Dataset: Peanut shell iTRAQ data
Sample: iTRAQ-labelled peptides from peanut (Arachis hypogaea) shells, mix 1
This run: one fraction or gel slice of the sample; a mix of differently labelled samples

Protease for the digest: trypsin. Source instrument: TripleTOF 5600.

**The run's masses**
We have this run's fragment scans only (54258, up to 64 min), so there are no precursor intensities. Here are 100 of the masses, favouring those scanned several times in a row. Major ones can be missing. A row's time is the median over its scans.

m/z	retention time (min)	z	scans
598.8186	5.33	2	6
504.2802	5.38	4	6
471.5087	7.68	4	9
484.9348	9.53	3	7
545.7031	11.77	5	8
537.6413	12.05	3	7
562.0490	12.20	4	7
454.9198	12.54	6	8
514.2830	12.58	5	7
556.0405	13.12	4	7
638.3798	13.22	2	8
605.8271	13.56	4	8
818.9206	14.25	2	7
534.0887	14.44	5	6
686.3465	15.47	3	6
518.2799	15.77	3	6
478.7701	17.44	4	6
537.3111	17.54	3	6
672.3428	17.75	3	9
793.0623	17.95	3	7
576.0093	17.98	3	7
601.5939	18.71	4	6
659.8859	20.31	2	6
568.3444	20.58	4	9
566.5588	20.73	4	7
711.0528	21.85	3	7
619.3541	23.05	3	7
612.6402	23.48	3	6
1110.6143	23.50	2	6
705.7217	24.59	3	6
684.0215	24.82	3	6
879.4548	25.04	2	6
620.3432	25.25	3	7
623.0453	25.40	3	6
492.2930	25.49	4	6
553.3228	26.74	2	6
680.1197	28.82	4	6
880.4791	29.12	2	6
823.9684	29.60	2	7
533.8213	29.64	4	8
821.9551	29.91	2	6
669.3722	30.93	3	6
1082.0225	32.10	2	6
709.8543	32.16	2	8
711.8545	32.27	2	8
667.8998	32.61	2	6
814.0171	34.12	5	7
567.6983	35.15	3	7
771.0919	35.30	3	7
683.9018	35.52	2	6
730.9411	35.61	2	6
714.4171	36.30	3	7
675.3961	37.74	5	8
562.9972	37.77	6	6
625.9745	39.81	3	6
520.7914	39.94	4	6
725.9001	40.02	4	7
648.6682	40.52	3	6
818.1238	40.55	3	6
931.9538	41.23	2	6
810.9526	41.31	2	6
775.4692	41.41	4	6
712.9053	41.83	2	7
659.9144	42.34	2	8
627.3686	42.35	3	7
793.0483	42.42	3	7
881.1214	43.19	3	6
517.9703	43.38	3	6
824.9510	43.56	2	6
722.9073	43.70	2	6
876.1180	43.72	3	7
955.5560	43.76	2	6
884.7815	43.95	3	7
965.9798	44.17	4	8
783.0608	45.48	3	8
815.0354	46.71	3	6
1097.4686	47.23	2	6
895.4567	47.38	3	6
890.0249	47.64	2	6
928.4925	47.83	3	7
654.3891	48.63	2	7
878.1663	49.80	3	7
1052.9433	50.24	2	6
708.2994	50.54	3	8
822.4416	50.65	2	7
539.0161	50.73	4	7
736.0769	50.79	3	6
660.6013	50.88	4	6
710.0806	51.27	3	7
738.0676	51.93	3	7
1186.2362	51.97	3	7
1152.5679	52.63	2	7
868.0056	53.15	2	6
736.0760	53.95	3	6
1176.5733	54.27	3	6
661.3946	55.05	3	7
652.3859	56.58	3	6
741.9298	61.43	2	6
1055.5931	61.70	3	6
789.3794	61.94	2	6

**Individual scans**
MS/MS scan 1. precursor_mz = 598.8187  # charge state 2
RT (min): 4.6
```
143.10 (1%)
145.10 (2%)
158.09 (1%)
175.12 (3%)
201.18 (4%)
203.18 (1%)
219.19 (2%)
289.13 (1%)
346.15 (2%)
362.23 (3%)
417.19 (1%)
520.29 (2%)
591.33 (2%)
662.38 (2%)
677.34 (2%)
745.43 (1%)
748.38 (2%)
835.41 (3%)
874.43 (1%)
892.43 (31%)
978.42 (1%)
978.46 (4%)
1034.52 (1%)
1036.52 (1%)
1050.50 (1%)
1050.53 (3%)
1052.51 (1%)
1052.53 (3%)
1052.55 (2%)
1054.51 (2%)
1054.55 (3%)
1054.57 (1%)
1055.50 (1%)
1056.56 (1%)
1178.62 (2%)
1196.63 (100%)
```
Peptide matches:
- [iTRAQ8plex]-GSAAATAGMR	90%
Source protein: MLO-like protein (MLO, A0A444Y7V0)
Marked peaks: 158.09 -> y1-NH3, 175.12 -> y1, 289.13 -> y2-NH3, 346.15 -> y3-NH3, 362.23 -> b1, 417.19 -> y4-NH3, 520.29 -> b3, 591.33 -> b4, 662.38 -> b5, 677.34 -> y7, 748.38 -> y8, 835.41 -> y9, 1196.63 -> prec

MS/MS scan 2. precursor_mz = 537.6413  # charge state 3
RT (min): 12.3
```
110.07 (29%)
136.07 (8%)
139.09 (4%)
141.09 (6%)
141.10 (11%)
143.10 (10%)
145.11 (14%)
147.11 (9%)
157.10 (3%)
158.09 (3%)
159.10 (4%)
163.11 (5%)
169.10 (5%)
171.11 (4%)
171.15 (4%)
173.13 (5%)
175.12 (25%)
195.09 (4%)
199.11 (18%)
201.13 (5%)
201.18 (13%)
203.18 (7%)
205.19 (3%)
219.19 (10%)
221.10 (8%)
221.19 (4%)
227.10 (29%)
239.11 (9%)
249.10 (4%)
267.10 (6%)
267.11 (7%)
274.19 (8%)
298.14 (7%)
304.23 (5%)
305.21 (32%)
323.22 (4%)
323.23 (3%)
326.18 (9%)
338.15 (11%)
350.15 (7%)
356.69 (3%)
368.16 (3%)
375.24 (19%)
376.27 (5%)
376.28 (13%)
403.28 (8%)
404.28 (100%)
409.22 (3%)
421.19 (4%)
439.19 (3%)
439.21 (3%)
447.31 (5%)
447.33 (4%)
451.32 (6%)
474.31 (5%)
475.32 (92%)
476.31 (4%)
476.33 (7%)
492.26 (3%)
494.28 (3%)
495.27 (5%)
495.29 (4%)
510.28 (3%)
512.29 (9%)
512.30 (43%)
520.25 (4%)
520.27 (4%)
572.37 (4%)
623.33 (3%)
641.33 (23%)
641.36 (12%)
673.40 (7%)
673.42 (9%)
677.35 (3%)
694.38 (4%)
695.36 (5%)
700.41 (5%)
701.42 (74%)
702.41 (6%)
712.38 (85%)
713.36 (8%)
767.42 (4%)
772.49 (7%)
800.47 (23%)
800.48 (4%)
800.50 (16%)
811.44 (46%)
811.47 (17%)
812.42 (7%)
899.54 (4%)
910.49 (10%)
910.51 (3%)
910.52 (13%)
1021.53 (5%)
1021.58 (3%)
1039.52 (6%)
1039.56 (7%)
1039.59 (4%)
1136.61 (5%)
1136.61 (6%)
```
Peptide matches:
- [iTRAQ8plex]-VAPEVVAEHTVR	99%
Source protein: Fructose-bisphosphate aldolase (Ahy_A07g032979, T2B9M0)
Marked peaks: 110.07 -> immonium H, 141.10 -> internal AP-CO, 158.09 -> y1-NH3, 169.10 -> internal AP, 171.11 -> internal VA, 175.12 -> y1, 199.11 -> internal PE-CO, 221.10 -> internal HT-H2O, 227.10 -> internal PE, 239.11 -> internal HT, 274.19 -> y2, 298.14 -> internal APE, 338.15 -> internal AEH, 356.69 -> y6²⁺, 375.24 -> y3, 376.28 -> a1, 404.28 -> b1, 447.33 -> a2, 475.32 -> b2, 494.28 -> y4-H2O, 495.27 -> y4-NH3, 512.29 -> y4, 572.37 -> b3, 623.33 -> y5-H2O, 641.33 -> y5, 695.36 -> y6-NH3, 701.42 -> b4, 712.38 -> y6, 800.48 -> b5, 811.44 -> y7, 899.54 -> b6, 910.51 -> y8, 1021.53 -> y9-H2O, 1039.56 -> y9, 1136.61 -> y10

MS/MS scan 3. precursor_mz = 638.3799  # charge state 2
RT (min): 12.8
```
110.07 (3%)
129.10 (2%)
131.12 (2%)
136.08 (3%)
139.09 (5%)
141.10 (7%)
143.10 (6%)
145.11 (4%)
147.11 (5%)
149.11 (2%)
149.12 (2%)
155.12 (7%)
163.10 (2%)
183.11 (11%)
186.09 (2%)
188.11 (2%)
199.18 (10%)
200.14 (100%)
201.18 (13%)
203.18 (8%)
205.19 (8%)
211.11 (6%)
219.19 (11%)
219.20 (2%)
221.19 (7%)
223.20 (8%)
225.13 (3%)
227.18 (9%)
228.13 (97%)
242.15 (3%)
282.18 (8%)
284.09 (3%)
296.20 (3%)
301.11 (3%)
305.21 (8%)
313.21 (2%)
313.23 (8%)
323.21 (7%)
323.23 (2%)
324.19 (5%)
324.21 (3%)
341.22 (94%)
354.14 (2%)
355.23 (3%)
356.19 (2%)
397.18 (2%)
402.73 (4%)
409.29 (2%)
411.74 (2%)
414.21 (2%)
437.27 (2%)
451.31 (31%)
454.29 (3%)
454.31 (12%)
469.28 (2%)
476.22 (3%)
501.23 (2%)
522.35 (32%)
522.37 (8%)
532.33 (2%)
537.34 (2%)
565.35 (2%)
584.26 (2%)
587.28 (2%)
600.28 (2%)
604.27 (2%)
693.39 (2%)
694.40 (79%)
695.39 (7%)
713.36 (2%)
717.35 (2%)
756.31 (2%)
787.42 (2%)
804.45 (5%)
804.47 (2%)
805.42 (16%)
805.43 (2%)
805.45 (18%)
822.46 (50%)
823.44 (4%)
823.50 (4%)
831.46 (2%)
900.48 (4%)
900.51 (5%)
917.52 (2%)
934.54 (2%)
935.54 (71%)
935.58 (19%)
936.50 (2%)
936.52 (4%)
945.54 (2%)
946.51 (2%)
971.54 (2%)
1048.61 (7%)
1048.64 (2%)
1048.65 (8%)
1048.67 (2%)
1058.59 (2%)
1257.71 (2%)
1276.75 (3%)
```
Peptide matches:
- NLILQGDAK[iTRAQ8plex]	99%
Source protein: Legume lectin domain-containing protein (Ahy_A09g041438, A0A445BCR7)
Marked peaks: 186.09 -> internal QG, 199.18 -> internal LI-CO, 200.14 -> a2, 211.11 -> b2-NH3, 227.18 -> internal LI, 228.13 -> b2, 242.15 -> internal LQ, 301.11 -> internal QGD, 313.23 -> a3, 323.21 -> b3-H2O, 324.19 -> b3-NH3, 341.22 -> b3, 402.73 -> y5-H2O²⁺, 411.74 -> y5²⁺, 437.27 -> b4-NH3, 451.31 -> y1, 454.31 -> b4, 522.35 -> y2, 694.40 -> y4, 804.45 -> y5-H2O, 805.43 -> y5-NH3, 822.46 -> y5, 917.52 -> y6-H2O, 935.54 -> y6, 1048.64 -> y7

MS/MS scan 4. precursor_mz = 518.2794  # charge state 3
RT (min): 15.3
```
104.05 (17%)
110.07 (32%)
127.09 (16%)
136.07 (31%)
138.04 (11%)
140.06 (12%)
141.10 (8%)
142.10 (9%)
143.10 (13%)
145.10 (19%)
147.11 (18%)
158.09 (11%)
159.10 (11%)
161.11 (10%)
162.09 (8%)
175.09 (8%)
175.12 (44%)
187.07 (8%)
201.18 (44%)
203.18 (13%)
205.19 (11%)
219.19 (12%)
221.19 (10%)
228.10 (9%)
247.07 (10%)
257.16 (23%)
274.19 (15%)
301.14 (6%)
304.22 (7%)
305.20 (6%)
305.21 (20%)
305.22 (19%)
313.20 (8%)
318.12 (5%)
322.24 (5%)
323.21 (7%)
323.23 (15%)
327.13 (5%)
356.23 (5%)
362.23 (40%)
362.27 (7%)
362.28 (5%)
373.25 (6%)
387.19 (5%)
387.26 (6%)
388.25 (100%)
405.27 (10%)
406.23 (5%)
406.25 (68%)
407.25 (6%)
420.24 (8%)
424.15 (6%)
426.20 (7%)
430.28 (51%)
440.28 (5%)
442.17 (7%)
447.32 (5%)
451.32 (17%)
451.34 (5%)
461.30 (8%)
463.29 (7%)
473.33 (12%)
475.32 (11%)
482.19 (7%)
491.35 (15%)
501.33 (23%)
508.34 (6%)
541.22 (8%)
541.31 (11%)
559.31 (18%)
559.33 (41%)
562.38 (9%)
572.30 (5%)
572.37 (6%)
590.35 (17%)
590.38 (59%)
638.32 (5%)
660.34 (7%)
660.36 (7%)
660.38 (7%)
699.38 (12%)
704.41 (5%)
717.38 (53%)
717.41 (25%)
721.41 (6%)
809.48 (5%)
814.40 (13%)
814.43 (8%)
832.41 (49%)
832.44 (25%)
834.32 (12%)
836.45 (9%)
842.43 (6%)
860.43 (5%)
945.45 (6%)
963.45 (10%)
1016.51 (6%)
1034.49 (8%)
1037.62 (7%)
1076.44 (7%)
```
Peptide matches:
- [iTRAQ8plex]-TIAMDGTEGVVR	99%
Source protein: ATP synthase subunit beta (Ahy_B09g099922, A0A444XW75)
Marked peaks: 104.05 -> immonium M, 158.09 -> y1-NH3, 175.12 -> y1, 257.16 -> y2-NH3, 274.19 -> y2, 356.23 -> y3-NH3, 387.19 -> internal TEGV, 406.25 -> b1, 430.28 -> y4, 491.35 -> a2, 501.33 -> b2-H2O, 541.31 -> y5-H2O, 559.33 -> y5, 562.38 -> a3, 572.37 -> b3-H2O, 590.38 -> b3, 660.38 -> y6, 699.38 -> y7-H2O, 717.38 -> y7, 721.41 -> b4, 814.40 -> y8-H2O, 832.41 -> y8, 836.45 -> b5, 945.45 -> y9-H2O, 963.45 -> y9, 1034.49 -> y10

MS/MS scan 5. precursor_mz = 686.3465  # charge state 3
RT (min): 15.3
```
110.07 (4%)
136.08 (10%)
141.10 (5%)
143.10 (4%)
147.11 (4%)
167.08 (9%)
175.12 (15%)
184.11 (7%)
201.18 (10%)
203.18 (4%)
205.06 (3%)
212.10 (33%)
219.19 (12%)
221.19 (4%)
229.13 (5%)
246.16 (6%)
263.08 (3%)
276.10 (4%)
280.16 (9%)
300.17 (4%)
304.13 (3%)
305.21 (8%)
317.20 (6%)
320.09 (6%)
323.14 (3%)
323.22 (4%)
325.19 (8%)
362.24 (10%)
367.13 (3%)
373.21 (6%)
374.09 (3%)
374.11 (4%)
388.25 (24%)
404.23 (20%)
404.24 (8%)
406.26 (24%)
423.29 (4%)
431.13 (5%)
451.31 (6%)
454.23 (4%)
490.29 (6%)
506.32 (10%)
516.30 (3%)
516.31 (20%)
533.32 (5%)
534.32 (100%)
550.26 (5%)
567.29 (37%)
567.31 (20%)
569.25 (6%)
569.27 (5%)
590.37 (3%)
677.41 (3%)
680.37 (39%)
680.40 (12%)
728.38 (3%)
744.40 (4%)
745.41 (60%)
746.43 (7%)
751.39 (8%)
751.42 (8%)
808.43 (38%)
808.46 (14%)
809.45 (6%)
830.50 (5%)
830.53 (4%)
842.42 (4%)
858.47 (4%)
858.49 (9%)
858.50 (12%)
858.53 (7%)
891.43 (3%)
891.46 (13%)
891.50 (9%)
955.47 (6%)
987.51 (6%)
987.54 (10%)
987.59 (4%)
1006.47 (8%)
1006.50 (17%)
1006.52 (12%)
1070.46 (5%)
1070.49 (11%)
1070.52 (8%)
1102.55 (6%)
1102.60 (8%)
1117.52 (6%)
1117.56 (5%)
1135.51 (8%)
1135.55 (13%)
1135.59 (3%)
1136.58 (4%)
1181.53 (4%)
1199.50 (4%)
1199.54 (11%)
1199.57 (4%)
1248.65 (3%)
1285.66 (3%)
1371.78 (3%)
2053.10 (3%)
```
Peptide matches:
- [iTRAQ8plex]-TQPNIEDM[Oxidation]GALYSAAR	99%
Source protein: Tyrosinase copper-binding domain-containing protein (Ahy_A03g010959, A0A445DP80)
Marked peaks: 136.08 -> immonium Y, 175.12 -> y1, 184.11 -> internal PN-CO, 205.06 -> internal M[Oxidation]G, 212.10 -> internal PN, 229.13 -> y2-NH3, 246.16 -> y2, 276.10 -> internal M[Oxidation]GA, 300.17 -> y3-NH3, 305.21 -> tag ion, 317.20 -> y3, 320.09 -> internal DM[Oxidation]G, 325.19 -> internal PNI, 404.23 -> y4, 406.26 -> b1, 506.32 -> a2, 516.30 -> b2-H2O, 534.32 -> b2, 550.26 -> y5-NH3, 567.29 -> y5, 680.37 -> y6, 728.38 -> b4-NH3, 745.41 -> b4, 751.42 -> y7, 808.43 -> y8, 858.50 -> b5, 955.47 -> y9, 987.54 -> b6, 1006.50 -> y10-CH4SO, 1070.49 -> y10, 1102.55 -> b7, 1181.53 -> y11-H2O, 1199.54 -> y11

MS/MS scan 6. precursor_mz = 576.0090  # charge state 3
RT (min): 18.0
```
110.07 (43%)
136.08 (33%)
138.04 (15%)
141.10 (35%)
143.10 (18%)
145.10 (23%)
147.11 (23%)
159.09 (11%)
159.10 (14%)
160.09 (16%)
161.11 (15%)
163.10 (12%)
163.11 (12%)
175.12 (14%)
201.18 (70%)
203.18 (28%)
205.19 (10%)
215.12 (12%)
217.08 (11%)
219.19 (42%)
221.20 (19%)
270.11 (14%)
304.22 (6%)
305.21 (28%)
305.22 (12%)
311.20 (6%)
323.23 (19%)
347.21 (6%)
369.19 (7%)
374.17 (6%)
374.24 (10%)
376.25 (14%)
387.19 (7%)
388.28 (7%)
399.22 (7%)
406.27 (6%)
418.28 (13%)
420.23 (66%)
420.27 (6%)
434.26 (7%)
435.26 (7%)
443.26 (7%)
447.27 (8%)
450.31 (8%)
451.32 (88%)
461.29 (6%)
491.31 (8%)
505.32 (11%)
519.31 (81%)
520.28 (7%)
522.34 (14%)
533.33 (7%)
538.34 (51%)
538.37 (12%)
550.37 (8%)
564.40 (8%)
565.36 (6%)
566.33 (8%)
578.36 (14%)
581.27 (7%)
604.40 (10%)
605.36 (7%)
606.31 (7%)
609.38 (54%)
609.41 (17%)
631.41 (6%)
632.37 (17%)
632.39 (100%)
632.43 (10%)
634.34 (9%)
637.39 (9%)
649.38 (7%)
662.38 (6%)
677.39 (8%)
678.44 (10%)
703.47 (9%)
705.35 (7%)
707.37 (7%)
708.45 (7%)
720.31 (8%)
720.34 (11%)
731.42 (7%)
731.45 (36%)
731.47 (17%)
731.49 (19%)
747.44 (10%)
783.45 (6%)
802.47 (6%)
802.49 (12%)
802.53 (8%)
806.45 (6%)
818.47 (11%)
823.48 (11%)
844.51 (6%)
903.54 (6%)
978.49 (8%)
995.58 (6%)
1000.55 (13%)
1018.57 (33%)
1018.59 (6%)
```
Peptide matches:
- [iTRAQ8plex]-DVLVATDVASK[iTRAQ8plex]	99%
Source protein: RNA helicase (Ahy_A05g021894, A0A445CYT6)
Marked peaks: 305.21 -> tag ion, 420.23 -> b1, 451.32 -> y1, 491.31 -> a2, 519.31 -> b2, 538.34 -> y2, 604.40 -> a3, 609.38 -> y3, 632.39 -> b3, 708.45 -> y4, 731.47 -> b4, 802.49 -> b5, 806.45 -> y5-NH3, 823.48 -> y5, 903.54 -> b6, 995.58 -> y7, 1000.55 -> b7-H2O, 1018.57 -> b7

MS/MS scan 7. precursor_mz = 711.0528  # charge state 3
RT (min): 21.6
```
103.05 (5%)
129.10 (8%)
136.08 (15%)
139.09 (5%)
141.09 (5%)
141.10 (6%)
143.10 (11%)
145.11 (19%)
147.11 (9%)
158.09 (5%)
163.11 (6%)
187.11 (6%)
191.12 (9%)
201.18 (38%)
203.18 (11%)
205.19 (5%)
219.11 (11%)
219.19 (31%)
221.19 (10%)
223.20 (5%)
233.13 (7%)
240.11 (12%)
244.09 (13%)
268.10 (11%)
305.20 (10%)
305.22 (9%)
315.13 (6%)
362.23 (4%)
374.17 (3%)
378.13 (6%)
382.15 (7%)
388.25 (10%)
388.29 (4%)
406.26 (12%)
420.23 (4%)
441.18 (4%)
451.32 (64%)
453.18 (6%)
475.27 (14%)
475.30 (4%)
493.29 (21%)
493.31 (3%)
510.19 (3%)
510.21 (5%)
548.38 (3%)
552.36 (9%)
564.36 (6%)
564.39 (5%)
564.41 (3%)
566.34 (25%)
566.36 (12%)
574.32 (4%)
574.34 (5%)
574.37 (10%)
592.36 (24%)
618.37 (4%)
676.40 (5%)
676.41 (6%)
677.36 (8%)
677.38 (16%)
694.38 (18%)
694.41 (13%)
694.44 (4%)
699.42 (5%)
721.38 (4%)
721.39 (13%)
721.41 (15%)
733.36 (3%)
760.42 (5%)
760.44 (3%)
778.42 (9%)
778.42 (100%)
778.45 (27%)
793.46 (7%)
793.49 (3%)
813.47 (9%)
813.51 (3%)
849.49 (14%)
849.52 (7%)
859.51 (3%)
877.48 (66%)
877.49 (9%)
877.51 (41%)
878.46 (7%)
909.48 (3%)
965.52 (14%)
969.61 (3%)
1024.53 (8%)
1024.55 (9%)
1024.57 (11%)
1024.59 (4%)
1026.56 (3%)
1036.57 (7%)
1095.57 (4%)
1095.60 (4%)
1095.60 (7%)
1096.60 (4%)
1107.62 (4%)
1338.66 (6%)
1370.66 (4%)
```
Peptide matches:
- [iTRAQ8plex]-TSVEGVFAAGDVQDK[iTRAQ8plex]	99%
Source protein: Thioredoxin reductase (Ahy_Scaffold1g107240, A0A444WV29)
Marked peaks: 244.09 -> internal AGD, 315.13 -> internal AAGD, 406.26 -> b1, 451.32 -> y1, 475.27 -> b2-H2O, 493.29 -> b2, 564.36 -> a3, 566.34 -> y2, 574.34 -> b3-H2O, 592.36 -> b3, 676.40 -> y3-H2O, 677.36 -> y10²⁺, 677.38 -> y3-NH3, 694.41 -> y3, 721.41 -> b4, 760.42 -> b5-H2O, 778.42 -> b5, 793.46 -> y4, 877.49 -> b6, 965.52 -> y6, 1024.57 -> b7, 1036.57 -> y7, 1095.60 -> b8, 1096.60 -> b8+i, 1107.62 -> y8

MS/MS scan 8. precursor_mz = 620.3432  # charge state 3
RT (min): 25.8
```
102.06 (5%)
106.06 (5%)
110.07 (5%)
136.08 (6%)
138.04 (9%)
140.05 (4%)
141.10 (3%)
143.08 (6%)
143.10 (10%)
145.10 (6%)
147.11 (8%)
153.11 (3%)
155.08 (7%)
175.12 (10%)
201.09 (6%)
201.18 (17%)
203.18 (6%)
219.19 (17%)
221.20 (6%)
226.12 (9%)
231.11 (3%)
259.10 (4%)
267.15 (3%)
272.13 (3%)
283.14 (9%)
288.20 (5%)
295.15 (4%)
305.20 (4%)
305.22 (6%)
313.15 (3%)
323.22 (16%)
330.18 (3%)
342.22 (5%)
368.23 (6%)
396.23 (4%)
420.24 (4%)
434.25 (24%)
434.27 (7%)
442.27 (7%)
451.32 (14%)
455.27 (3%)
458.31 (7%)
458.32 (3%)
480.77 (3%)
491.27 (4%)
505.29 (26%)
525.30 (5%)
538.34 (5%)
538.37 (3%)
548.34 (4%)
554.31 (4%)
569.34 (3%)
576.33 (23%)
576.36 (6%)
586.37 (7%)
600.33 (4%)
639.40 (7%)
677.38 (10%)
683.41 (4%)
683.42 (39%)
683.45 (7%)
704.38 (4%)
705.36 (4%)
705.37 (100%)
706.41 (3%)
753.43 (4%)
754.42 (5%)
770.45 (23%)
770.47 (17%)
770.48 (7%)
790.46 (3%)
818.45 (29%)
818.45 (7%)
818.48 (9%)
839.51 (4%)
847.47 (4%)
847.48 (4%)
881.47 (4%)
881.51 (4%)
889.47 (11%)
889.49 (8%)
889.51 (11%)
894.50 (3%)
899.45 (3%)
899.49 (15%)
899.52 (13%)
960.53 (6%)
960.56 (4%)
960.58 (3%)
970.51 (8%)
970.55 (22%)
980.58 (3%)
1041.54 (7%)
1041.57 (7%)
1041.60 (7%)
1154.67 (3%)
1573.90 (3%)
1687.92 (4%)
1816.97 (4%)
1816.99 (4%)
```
Peptide matches:
- [iTRAQ8plex]-EAAELAAESPQGILR	99%
Source protein: Clathrin heavy chain (Ahy_A07g031850, A0A445C5B9)
Marked peaks: 102.06 -> immonium E, 175.12 -> y1, 201.09 -> internal AE, 226.12 -> internal PQ, 272.13 -> internal AAE, 283.14 -> internal PQG, 288.20 -> y2, 313.15 -> internal SPQ, 434.25 -> b1, 458.31 -> y4, 505.29 -> b2, 548.34 -> a3, 569.34 -> y5-NH3, 576.33 -> b3, 586.37 -> y5, 677.38 -> a4, 683.42 -> y6, 704.38 -> y14-H2O²⁺, 705.37 -> b4, 753.43 -> y7-NH3, 770.45 -> y7, 790.46 -> a5, 818.45 -> b5, 881.47 -> y8-H2O, 889.49 -> b6, 899.49 -> y8, 960.53 -> b7, 970.55 -> y9, 1041.57 -> y10, 1154.67 -> y11

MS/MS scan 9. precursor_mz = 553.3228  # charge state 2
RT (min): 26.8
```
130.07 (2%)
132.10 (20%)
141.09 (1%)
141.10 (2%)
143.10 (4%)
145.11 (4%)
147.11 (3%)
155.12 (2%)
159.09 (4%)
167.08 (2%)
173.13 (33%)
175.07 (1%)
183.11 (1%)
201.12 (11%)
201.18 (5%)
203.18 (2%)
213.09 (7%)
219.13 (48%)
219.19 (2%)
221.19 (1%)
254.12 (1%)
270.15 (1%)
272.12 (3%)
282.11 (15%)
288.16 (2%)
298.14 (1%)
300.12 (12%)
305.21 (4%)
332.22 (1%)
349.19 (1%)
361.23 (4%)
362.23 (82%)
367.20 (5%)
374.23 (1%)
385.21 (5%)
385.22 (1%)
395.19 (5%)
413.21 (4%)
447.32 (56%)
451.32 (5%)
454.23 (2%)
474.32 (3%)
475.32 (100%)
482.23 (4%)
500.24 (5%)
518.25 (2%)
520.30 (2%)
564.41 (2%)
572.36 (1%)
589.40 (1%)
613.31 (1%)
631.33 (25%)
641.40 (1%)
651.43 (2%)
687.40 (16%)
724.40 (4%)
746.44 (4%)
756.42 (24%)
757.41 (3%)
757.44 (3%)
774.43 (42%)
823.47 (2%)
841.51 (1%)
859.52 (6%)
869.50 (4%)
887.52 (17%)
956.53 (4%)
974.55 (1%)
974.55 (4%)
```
Peptide matches:
- [iTRAQ8plex]-GIPN[Deamidated]SISI	99%
Source protein: Lipoxygenase (Ahy_B09g095845, A0A444XH89)
Marked peaks: 132.10 -> y1, 201.12 -> y2-H2O, 213.09 -> internal PN[Deamidated], 219.13 -> y2, 270.15 -> internal SIS-H2O, 282.11 -> internal PN[Deamidated]S-H2O, 288.16 -> internal SIS, 300.12 -> internal PN[Deamidated]S, 305.21 -> tag ion, 332.22 -> y3, 362.23 -> b1, 413.21 -> internal IPN[Deamidated]S, 447.32 -> a2, 475.32 -> b2, 500.24 -> internal PN[Deamidated]SIS, 572.36 -> b3, 613.31 -> y6-H2O, 631.33 -> y6, 687.40 -> b4, 746.44 -> a5, 756.42 -> b5-H2O, 757.41 -> b5-NH3, 774.43 -> b5, 859.52 -> a6, 869.50 -> b6-H2O, 887.52 -> b6, 956.53 -> b7-H2O, 974.55 -> b7

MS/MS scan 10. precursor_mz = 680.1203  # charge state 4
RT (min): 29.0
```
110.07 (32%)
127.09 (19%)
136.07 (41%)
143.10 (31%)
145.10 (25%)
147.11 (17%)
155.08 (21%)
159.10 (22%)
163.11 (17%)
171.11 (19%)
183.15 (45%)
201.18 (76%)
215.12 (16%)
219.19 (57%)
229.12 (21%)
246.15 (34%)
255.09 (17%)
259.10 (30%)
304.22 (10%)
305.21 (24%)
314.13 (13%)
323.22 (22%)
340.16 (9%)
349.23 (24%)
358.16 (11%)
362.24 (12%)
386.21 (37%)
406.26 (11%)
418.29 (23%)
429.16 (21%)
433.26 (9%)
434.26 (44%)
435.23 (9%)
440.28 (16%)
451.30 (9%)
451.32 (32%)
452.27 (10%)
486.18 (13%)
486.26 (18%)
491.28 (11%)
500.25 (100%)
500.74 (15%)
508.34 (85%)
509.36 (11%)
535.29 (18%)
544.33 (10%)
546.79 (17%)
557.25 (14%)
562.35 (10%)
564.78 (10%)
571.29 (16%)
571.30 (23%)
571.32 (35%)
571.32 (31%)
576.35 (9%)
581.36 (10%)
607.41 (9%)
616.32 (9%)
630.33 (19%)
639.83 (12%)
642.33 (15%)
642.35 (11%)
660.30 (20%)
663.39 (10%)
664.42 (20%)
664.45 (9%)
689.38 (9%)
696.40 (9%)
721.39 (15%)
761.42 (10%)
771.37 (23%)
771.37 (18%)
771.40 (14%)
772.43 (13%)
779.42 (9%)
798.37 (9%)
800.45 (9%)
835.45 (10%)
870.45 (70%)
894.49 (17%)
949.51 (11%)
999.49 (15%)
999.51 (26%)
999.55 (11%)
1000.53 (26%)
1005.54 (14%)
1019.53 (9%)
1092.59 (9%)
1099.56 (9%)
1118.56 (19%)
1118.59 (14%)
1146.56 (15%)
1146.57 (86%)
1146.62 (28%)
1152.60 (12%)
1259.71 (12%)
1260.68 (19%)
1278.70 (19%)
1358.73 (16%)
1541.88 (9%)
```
Peptide matches:
- [iTRAQ8plex]-EHAEVEFIVGPIPTDDGVGK[iTRAQ8plex]	99%
Source protein: Alpha-mannosidase (Ahy_B08g089041, A0A444XWI3)
Marked peaks: 110.07 -> immonium H, 305.21 -> tag ion, 358.16 -> internal EVE, 386.21 -> b4²⁺, 406.26 -> a1, 429.16 -> internal PTDD, 434.26 -> b1, 451.32 -> y1, 500.25 -> b6²⁺, 508.34 -> y2, 546.79 -> y8²⁺, 564.78 -> b7-H2O²⁺, 571.32 -> b2, 607.41 -> y3, 630.33 -> b8²⁺, 642.35 -> b3, 664.42 -> y4, 721.39 -> y12-NH3²⁺, 771.40 -> b4, 870.45 -> b5, 894.49 -> y6, 999.51 -> b6, 1092.59 -> y8, 1146.57 -> b7, 1358.73 -> b9

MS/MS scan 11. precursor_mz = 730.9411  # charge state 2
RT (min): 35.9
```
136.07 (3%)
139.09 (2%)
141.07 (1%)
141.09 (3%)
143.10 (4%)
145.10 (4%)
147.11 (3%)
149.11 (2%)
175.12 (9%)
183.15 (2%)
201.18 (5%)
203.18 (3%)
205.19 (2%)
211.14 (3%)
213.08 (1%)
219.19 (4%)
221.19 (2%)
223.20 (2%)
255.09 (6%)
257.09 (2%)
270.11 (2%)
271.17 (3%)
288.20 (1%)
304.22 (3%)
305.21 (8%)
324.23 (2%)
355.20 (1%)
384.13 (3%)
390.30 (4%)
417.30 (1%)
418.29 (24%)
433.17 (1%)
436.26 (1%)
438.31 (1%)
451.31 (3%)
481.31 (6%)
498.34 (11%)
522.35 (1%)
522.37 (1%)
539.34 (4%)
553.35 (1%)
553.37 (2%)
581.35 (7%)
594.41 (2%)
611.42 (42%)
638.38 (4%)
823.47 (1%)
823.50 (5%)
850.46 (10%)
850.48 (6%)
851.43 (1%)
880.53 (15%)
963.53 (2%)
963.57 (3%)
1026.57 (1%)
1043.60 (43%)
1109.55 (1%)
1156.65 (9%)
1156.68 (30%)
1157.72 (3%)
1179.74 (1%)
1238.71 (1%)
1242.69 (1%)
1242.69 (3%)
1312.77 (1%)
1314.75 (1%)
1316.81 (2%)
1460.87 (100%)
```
Peptide matches:
- [iTRAQ8plex]-IYGPDIPLLR	99%
Source protein: Alpha-xylosidase (Ahy_A05g022241, A0A445D029)
Marked peaks: 136.07 -> immonium Y, 175.12 -> y1, 183.15 -> internal IP-CO, 211.14 -> internal IP, 270.11 -> internal GPD, 271.17 -> y2-NH3, 288.20 -> y2, 305.21 -> tag ion, 324.23 -> internal IPL, 390.30 -> a1, 418.29 -> b1, 433.17 -> internal YGPD, 481.31 -> y4-NH3, 498.34 -> y4, 553.37 -> a2, 581.35 -> b2, 594.41 -> y5-NH3, 611.42 -> y5, 638.38 -> b3, 823.50 -> y7, 850.46 -> b5, 880.53 -> y8, 963.53 -> b6, 1026.57 -> y9-NH3, 1043.60 -> y9, 1460.87 -> prec

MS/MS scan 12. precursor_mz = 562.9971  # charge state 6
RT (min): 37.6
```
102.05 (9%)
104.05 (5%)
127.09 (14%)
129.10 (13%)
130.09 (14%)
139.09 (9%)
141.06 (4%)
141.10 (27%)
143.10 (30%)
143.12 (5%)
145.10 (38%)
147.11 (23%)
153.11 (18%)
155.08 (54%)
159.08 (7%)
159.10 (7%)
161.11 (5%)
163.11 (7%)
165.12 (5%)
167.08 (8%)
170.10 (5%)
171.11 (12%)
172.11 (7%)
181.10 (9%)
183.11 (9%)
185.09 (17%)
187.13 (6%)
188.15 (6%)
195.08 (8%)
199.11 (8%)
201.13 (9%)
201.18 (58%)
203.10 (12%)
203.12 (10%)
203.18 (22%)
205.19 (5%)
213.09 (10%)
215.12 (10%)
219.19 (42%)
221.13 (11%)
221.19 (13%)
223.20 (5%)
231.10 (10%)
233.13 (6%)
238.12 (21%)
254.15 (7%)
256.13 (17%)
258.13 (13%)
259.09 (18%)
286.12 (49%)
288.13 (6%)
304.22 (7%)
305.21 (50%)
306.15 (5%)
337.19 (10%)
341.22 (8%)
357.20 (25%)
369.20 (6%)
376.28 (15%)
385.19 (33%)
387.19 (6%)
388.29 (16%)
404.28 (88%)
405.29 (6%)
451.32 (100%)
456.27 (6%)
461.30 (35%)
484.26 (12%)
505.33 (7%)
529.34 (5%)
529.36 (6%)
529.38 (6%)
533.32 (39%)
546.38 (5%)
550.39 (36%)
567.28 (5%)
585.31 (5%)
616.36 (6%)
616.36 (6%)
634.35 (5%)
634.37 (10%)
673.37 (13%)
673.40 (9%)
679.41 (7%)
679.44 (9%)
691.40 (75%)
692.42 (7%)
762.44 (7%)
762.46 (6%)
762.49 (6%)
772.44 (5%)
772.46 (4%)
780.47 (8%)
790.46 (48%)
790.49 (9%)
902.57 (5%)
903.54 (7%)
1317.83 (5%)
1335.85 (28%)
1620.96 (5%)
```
Peptide matches:
- [iTRAQ8plex]-VETGVLK[iTRAQ8plex]PGMVVTFGPTGLTTEVK[iTRAQ8plex]	99%
Source protein: Elongation factor 1-alpha (Ahy_A09g041498, A0A445BD10)
Marked peaks: 102.05 -> immonium E, 104.05 -> immonium M, 238.12 -> internal GPT-H2O, 256.13 -> internal GPT, 286.12 -> internal PGM, 288.13 -> internal TFG-H2O, 305.21 -> tag ion, 306.15 -> internal TFG, 376.28 -> a1, 385.19 -> internal PGMV, 387.19 -> internal ETGV, 404.28 -> b1, 451.32 -> y1, 484.26 -> internal PGMVV, 505.33 -> a2, 533.32 -> b2, 550.39 -> y2, 616.36 -> b3-H2O, 634.37 -> b3, 691.40 -> b4, 762.46 -> y4-H2O, 780.47 -> y4, 790.46 -> b5, 903.54 -> b6, 1317.83 -> b7-H2O, 1335.85 -> b7, 1620.96 -> b10

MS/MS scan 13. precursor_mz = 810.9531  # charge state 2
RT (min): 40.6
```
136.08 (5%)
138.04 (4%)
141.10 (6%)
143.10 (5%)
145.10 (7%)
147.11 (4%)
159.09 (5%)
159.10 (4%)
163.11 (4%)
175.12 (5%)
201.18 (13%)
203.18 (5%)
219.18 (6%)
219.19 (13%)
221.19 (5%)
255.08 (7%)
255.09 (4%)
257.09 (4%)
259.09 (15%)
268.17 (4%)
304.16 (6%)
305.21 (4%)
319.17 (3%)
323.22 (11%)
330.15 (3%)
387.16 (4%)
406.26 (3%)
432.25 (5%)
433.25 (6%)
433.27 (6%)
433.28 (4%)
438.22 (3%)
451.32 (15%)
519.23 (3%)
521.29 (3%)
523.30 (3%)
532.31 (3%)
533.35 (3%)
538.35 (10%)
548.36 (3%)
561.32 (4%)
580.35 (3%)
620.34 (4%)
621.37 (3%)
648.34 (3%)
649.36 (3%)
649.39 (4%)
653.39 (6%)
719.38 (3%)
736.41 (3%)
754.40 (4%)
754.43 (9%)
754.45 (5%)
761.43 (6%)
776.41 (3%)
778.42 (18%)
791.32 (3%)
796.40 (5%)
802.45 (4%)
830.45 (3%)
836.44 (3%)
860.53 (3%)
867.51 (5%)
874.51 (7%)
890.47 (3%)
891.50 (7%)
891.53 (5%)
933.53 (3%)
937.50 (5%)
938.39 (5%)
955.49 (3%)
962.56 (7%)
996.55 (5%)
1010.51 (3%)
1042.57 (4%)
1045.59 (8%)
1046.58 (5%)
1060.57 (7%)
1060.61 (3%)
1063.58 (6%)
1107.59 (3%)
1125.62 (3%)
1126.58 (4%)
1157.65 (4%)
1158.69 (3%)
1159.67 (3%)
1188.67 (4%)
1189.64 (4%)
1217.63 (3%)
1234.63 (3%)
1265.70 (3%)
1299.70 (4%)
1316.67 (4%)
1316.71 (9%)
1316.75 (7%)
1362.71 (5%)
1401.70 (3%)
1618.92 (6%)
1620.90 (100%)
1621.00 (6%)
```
Peptide matches:
- [iTRAQ8plex]-QQWLLSELSGR	90%
Source protein: phosphoenolpyruvate carboxylase (Ahy_A03g015094, A0A445DZI7)
Marked peaks: 159.09 -> immonium W, 175.12 -> y1, 305.21 -> tag ion, 319.17 -> y3, 432.25 -> y4, 433.27 -> b1, 561.32 -> b2, 648.34 -> y6, 802.45 -> prec-NH3²⁺, 874.51 -> y8, 1042.57 -> y9-H2O, 1060.57 -> y9, 1060.61 -> b6, 1189.64 -> b7, 1620.90 -> prec

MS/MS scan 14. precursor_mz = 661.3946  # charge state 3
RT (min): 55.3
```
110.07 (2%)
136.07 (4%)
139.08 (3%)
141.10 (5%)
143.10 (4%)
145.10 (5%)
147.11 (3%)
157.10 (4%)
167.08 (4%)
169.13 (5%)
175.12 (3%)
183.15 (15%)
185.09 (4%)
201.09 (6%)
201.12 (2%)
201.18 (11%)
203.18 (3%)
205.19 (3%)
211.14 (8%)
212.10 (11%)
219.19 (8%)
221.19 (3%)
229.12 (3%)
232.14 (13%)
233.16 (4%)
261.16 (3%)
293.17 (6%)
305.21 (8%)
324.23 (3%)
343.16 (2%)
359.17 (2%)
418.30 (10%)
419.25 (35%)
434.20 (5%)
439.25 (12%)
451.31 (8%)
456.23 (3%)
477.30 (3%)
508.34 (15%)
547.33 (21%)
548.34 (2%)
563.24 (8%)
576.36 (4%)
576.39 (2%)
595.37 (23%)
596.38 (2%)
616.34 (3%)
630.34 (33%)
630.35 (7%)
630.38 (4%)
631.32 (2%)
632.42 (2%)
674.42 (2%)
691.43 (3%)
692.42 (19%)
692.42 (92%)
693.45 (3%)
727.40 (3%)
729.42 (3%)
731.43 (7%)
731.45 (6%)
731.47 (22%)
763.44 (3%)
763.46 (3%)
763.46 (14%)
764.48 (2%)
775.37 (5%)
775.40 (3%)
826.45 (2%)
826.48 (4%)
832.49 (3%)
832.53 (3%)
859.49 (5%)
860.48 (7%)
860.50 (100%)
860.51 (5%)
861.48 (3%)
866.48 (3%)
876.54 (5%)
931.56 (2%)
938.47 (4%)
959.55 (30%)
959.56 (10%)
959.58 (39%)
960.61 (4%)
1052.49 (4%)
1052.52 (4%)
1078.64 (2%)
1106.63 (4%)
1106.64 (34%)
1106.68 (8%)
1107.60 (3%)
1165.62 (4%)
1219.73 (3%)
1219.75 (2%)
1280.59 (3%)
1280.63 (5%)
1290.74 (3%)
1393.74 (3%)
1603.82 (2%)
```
Peptide matches:
- [iTRAQ8plex]-LELAEVFLAPSGK[iTRAQ8plex]	99%
Source protein: Proteasome subunit alpha type (Ahy_B04g071125, A0A444ZK37)
Marked peaks: 157.10 -> internal PS-CO, 185.09 -> internal PS, 201.09 -> internal AE, 229.12 -> internal EV, 233.16 -> internal FL-CO, 261.16 -> internal FL, 418.30 -> b1, 451.31 -> y1, 508.34 -> y2, 547.33 -> b2, 595.37 -> y3, 632.42 -> a3, 674.42 -> y4-H2O, 692.42 -> y4, 731.47 -> b4, 763.46 -> y5, 860.50 -> b5, 876.54 -> y6, 959.58 -> b6, 1078.64 -> a7, 1106.64 -> b7, 1219.73 -> b8, 1290.74 -> b9

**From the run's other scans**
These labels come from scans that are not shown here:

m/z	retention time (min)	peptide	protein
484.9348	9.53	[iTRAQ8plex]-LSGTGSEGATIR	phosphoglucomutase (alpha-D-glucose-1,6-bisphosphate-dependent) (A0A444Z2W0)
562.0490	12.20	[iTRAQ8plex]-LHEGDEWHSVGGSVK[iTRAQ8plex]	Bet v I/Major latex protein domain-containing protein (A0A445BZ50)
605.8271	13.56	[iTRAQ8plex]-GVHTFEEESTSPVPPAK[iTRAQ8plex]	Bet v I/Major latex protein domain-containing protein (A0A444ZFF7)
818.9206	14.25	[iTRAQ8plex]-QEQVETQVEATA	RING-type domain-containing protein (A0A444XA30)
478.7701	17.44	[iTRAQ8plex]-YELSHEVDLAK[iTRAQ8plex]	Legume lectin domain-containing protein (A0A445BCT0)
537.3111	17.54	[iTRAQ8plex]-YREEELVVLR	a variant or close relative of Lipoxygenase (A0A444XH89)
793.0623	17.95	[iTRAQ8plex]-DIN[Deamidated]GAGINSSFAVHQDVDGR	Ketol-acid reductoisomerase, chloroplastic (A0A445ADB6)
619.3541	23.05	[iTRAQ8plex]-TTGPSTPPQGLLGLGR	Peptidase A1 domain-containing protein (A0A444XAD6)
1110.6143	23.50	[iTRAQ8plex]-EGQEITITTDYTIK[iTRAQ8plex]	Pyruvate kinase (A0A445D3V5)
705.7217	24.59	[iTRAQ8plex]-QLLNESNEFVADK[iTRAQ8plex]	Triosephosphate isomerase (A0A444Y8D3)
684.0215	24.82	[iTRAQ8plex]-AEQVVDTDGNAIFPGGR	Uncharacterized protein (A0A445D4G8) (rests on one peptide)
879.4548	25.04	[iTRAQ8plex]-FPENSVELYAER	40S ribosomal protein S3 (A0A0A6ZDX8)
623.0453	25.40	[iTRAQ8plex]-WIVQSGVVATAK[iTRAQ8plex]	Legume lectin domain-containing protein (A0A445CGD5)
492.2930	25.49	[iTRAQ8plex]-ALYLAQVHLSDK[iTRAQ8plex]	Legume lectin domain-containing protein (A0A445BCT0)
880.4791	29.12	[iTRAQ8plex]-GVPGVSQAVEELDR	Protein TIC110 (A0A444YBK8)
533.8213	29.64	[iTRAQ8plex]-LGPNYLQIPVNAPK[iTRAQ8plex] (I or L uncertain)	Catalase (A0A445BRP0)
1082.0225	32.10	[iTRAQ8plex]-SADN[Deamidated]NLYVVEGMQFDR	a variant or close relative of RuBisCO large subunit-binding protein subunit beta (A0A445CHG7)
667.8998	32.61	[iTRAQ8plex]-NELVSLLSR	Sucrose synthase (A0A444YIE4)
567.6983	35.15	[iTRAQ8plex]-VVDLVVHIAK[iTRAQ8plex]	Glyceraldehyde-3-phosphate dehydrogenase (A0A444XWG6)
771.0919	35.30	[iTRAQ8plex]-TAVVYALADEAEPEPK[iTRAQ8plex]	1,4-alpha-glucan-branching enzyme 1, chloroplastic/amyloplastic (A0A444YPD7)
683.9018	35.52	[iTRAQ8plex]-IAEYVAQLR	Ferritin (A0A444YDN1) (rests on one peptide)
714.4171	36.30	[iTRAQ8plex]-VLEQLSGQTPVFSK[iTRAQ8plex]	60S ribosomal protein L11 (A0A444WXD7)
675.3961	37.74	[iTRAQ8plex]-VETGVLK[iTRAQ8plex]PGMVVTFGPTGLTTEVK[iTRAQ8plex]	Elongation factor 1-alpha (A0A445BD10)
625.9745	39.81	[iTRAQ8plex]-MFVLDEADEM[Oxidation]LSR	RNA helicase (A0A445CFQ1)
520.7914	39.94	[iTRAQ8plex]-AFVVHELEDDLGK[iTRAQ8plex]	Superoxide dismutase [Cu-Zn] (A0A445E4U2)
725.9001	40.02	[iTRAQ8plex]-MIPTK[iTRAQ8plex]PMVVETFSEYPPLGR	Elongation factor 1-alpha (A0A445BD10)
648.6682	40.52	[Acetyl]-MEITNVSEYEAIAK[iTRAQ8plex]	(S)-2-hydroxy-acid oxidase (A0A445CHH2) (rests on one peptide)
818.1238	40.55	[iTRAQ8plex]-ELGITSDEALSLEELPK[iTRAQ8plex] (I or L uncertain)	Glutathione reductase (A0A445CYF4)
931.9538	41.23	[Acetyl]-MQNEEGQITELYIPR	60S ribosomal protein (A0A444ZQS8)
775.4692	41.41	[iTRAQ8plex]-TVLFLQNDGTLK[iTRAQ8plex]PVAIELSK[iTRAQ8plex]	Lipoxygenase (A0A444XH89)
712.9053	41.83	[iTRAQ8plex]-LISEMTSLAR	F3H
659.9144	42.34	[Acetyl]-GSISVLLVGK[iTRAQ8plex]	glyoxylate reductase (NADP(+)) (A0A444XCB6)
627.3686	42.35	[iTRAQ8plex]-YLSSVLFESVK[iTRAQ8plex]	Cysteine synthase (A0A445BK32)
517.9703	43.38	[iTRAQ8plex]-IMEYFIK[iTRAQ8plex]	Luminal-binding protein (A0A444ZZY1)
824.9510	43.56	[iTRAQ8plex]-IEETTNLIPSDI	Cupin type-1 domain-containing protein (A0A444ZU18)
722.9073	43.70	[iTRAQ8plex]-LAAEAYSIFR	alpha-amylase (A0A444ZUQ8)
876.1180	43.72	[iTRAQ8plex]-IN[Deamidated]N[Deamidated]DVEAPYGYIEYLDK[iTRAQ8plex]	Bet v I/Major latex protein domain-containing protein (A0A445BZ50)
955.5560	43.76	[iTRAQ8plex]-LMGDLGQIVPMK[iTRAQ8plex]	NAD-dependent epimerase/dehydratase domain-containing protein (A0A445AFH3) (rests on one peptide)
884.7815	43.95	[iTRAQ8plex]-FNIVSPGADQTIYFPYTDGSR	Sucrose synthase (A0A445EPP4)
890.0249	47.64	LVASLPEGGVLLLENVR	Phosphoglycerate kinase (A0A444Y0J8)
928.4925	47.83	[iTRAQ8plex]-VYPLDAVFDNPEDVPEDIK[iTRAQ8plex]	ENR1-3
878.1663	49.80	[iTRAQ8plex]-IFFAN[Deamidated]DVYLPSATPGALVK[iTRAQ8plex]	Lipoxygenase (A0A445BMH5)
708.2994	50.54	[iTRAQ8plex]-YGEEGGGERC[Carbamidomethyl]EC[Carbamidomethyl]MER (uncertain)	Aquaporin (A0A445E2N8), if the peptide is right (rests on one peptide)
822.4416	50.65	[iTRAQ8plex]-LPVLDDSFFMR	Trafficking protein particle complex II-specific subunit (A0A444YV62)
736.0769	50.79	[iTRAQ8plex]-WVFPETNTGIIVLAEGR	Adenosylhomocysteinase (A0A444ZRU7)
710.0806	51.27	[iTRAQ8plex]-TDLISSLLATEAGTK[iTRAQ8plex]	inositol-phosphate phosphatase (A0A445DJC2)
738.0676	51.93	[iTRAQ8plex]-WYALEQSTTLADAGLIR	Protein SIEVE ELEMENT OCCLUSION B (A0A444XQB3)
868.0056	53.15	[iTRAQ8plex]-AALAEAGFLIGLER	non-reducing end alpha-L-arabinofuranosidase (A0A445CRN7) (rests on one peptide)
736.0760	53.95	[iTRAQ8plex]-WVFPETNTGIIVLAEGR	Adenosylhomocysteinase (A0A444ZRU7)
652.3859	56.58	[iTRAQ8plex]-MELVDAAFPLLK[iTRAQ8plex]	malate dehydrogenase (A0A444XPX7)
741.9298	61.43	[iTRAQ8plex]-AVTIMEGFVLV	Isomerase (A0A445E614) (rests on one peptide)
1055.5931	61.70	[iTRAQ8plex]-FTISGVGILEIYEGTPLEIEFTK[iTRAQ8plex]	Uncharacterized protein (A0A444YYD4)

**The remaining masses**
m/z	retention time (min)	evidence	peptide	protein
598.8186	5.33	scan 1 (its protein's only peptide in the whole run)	[iTRAQ8plex]-GSAAATAGMR	MLO (rests on one peptide)
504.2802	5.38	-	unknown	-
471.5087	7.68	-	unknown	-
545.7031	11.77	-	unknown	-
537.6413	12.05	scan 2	[iTRAQ8plex]-VAPEVVAEHTVR	Fructose-bisphosphate aldolase (T2B9M0)
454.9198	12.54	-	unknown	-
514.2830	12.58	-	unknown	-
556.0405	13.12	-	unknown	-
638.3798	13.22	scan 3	NLILQGDAK[iTRAQ8plex]	Legume lectin domain-containing protein (A0A445BCR7)
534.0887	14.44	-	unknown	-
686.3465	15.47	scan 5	[iTRAQ8plex]-TQPNIEDM[Oxidation]GALYSAAR	Tyrosinase copper-binding domain-containing protein (A0A445DP80)
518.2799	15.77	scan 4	[iTRAQ8plex]-TIAMDGTEGVVR	ATP synthase subunit beta (A0A444XW75)
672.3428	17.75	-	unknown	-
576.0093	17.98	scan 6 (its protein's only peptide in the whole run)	[iTRAQ8plex]-DVLVATDVASK[iTRAQ8plex]	RNA helicase (A0A445CYT6) (rests on one peptide)
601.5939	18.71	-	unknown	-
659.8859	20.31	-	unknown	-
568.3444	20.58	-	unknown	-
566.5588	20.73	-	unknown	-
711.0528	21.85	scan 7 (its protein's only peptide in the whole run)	[iTRAQ8plex]-TSVEGVFAAGDVQDK[iTRAQ8plex]	Thioredoxin reductase (A0A444WV29) (rests on one peptide)
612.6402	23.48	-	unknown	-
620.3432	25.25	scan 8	[iTRAQ8plex]-EAAELAAESPQGILR	Clathrin heavy chain (A0A445C5B9)
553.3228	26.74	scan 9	[iTRAQ8plex]-GIPN[Deamidated]SISI	Lipoxygenase (A0A444XH89)
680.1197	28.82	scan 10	[iTRAQ8plex]-EHAEVEFIVGPIPTDDGVGK[iTRAQ8plex]	Alpha-mannosidase (A0A444XWI3)
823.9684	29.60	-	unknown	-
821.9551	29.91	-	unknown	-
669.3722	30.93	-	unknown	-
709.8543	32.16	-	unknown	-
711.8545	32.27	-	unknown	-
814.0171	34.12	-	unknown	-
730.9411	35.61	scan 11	[iTRAQ8plex]-IYGPDIPLLR	Alpha-xylosidase (A0A445D029)
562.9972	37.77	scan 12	[iTRAQ8plex]-VETGVLK[iTRAQ8plex]PGMVVTFGPTGLTTEVK[iTRAQ8plex]	Elongation factor 1-alpha (A0A445BD10)
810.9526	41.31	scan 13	[iTRAQ8plex]-QQWLLSELSGR	phosphoenolpyruvate carboxylase (A0A445DZI7)
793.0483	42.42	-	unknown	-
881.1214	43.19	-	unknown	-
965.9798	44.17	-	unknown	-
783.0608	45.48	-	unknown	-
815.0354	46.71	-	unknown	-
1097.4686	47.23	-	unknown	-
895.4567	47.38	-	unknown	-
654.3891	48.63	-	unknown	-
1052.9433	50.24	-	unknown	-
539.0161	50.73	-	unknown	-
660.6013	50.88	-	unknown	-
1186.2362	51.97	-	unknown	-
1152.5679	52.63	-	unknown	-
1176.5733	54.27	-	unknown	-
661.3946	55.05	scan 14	[iTRAQ8plex]-LELAEVFLAPSGK[iTRAQ8plex]	Proteasome subunit alpha type (A0A444ZK37)
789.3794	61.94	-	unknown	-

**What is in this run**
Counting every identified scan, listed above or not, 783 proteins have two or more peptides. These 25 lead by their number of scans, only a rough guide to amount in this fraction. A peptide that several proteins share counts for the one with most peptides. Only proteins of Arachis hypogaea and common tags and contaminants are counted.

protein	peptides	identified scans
Legume lectin domain-containing protein (Ahy_A09g041451, A0A445BCT0)	18	166
Lipoxygenase (Ahy_B09g095845, A0A444XH89)	18	115
Legume lectin domain-containing protein (Ahy_A07g036498, A0A445CGD5)	6	115
Tr-type G domain-containing protein (Ahy_B08g091358, A0A444Y212)	10	111
Alpha-methyl-mannoside-specific lectin (Q70DJ5)	9	77
Adenosylhomocysteinase (Ahy_B03g061767, A0A444ZRU7)	7	74
Catalase (Ahy_A08g037744, A0A445BRP0)	17	70
Elongation factor 1-alpha (Ahy_A09g041498, A0A445BD10)	10	69
UTP--glucose-1-phosphate uridylyltransferase (Ahy_A03g011249, A0A445DQ58)	4	57
ATP synthase subunit beta (Ahy_B09g099922, A0A444XW75)	9	55
5-methyltetrahydropteroyltriglutamate--homocysteine S-methyltransferase (Ahy_A06g029153, A0A445CSG3)	14	53
glyoxylate reductase (NADP(+)) (Ahy_B09g094879, A0A444XCB6)	4	52
V-type proton ATPase catalytic subunit A (Ahy_A04g021649, A0A445DLJ6)	9	51
Cysteine proteinase (Ahy_B06g085984, A0A444YW80)	4	51
Cysteine synthase (Ahy_B04g072149, A0A444ZMJ6)	5	50
Uncharacterized protein (Ahy_B05g074262, A0A444YYD4)	3	48
Triosephosphate isomerase (Ahy_B08g094191, A0A444Y8D3)	11	45
Legume lectin domain-containing protein (Ahy_A09g041438, A0A445BCR7)	6	44
RNA helicase (Ahy_A07g036260, A0A445CFQ1)	4	44
Allergen Ara h 1, clone P17 (P43237)	6	41
Cupin type-1 domain-containing protein (Ahy_A06g027766, A0A445CPR7)	16	40
phosphopyruvate hydratase (Ahy_B06g082926, A0A444YP26)	15	39
Uncharacterized protein (Ahy_A07g037359, A0A445CIH8)	10	38
Histidine kinase/HSP90-like ATPase domain-containing protein (Ahy_B01g052015, A0A445AND8)	10	37
Fructose-bisphosphate aldolase (Ahy_A07g032979, T2B9M0)	10	37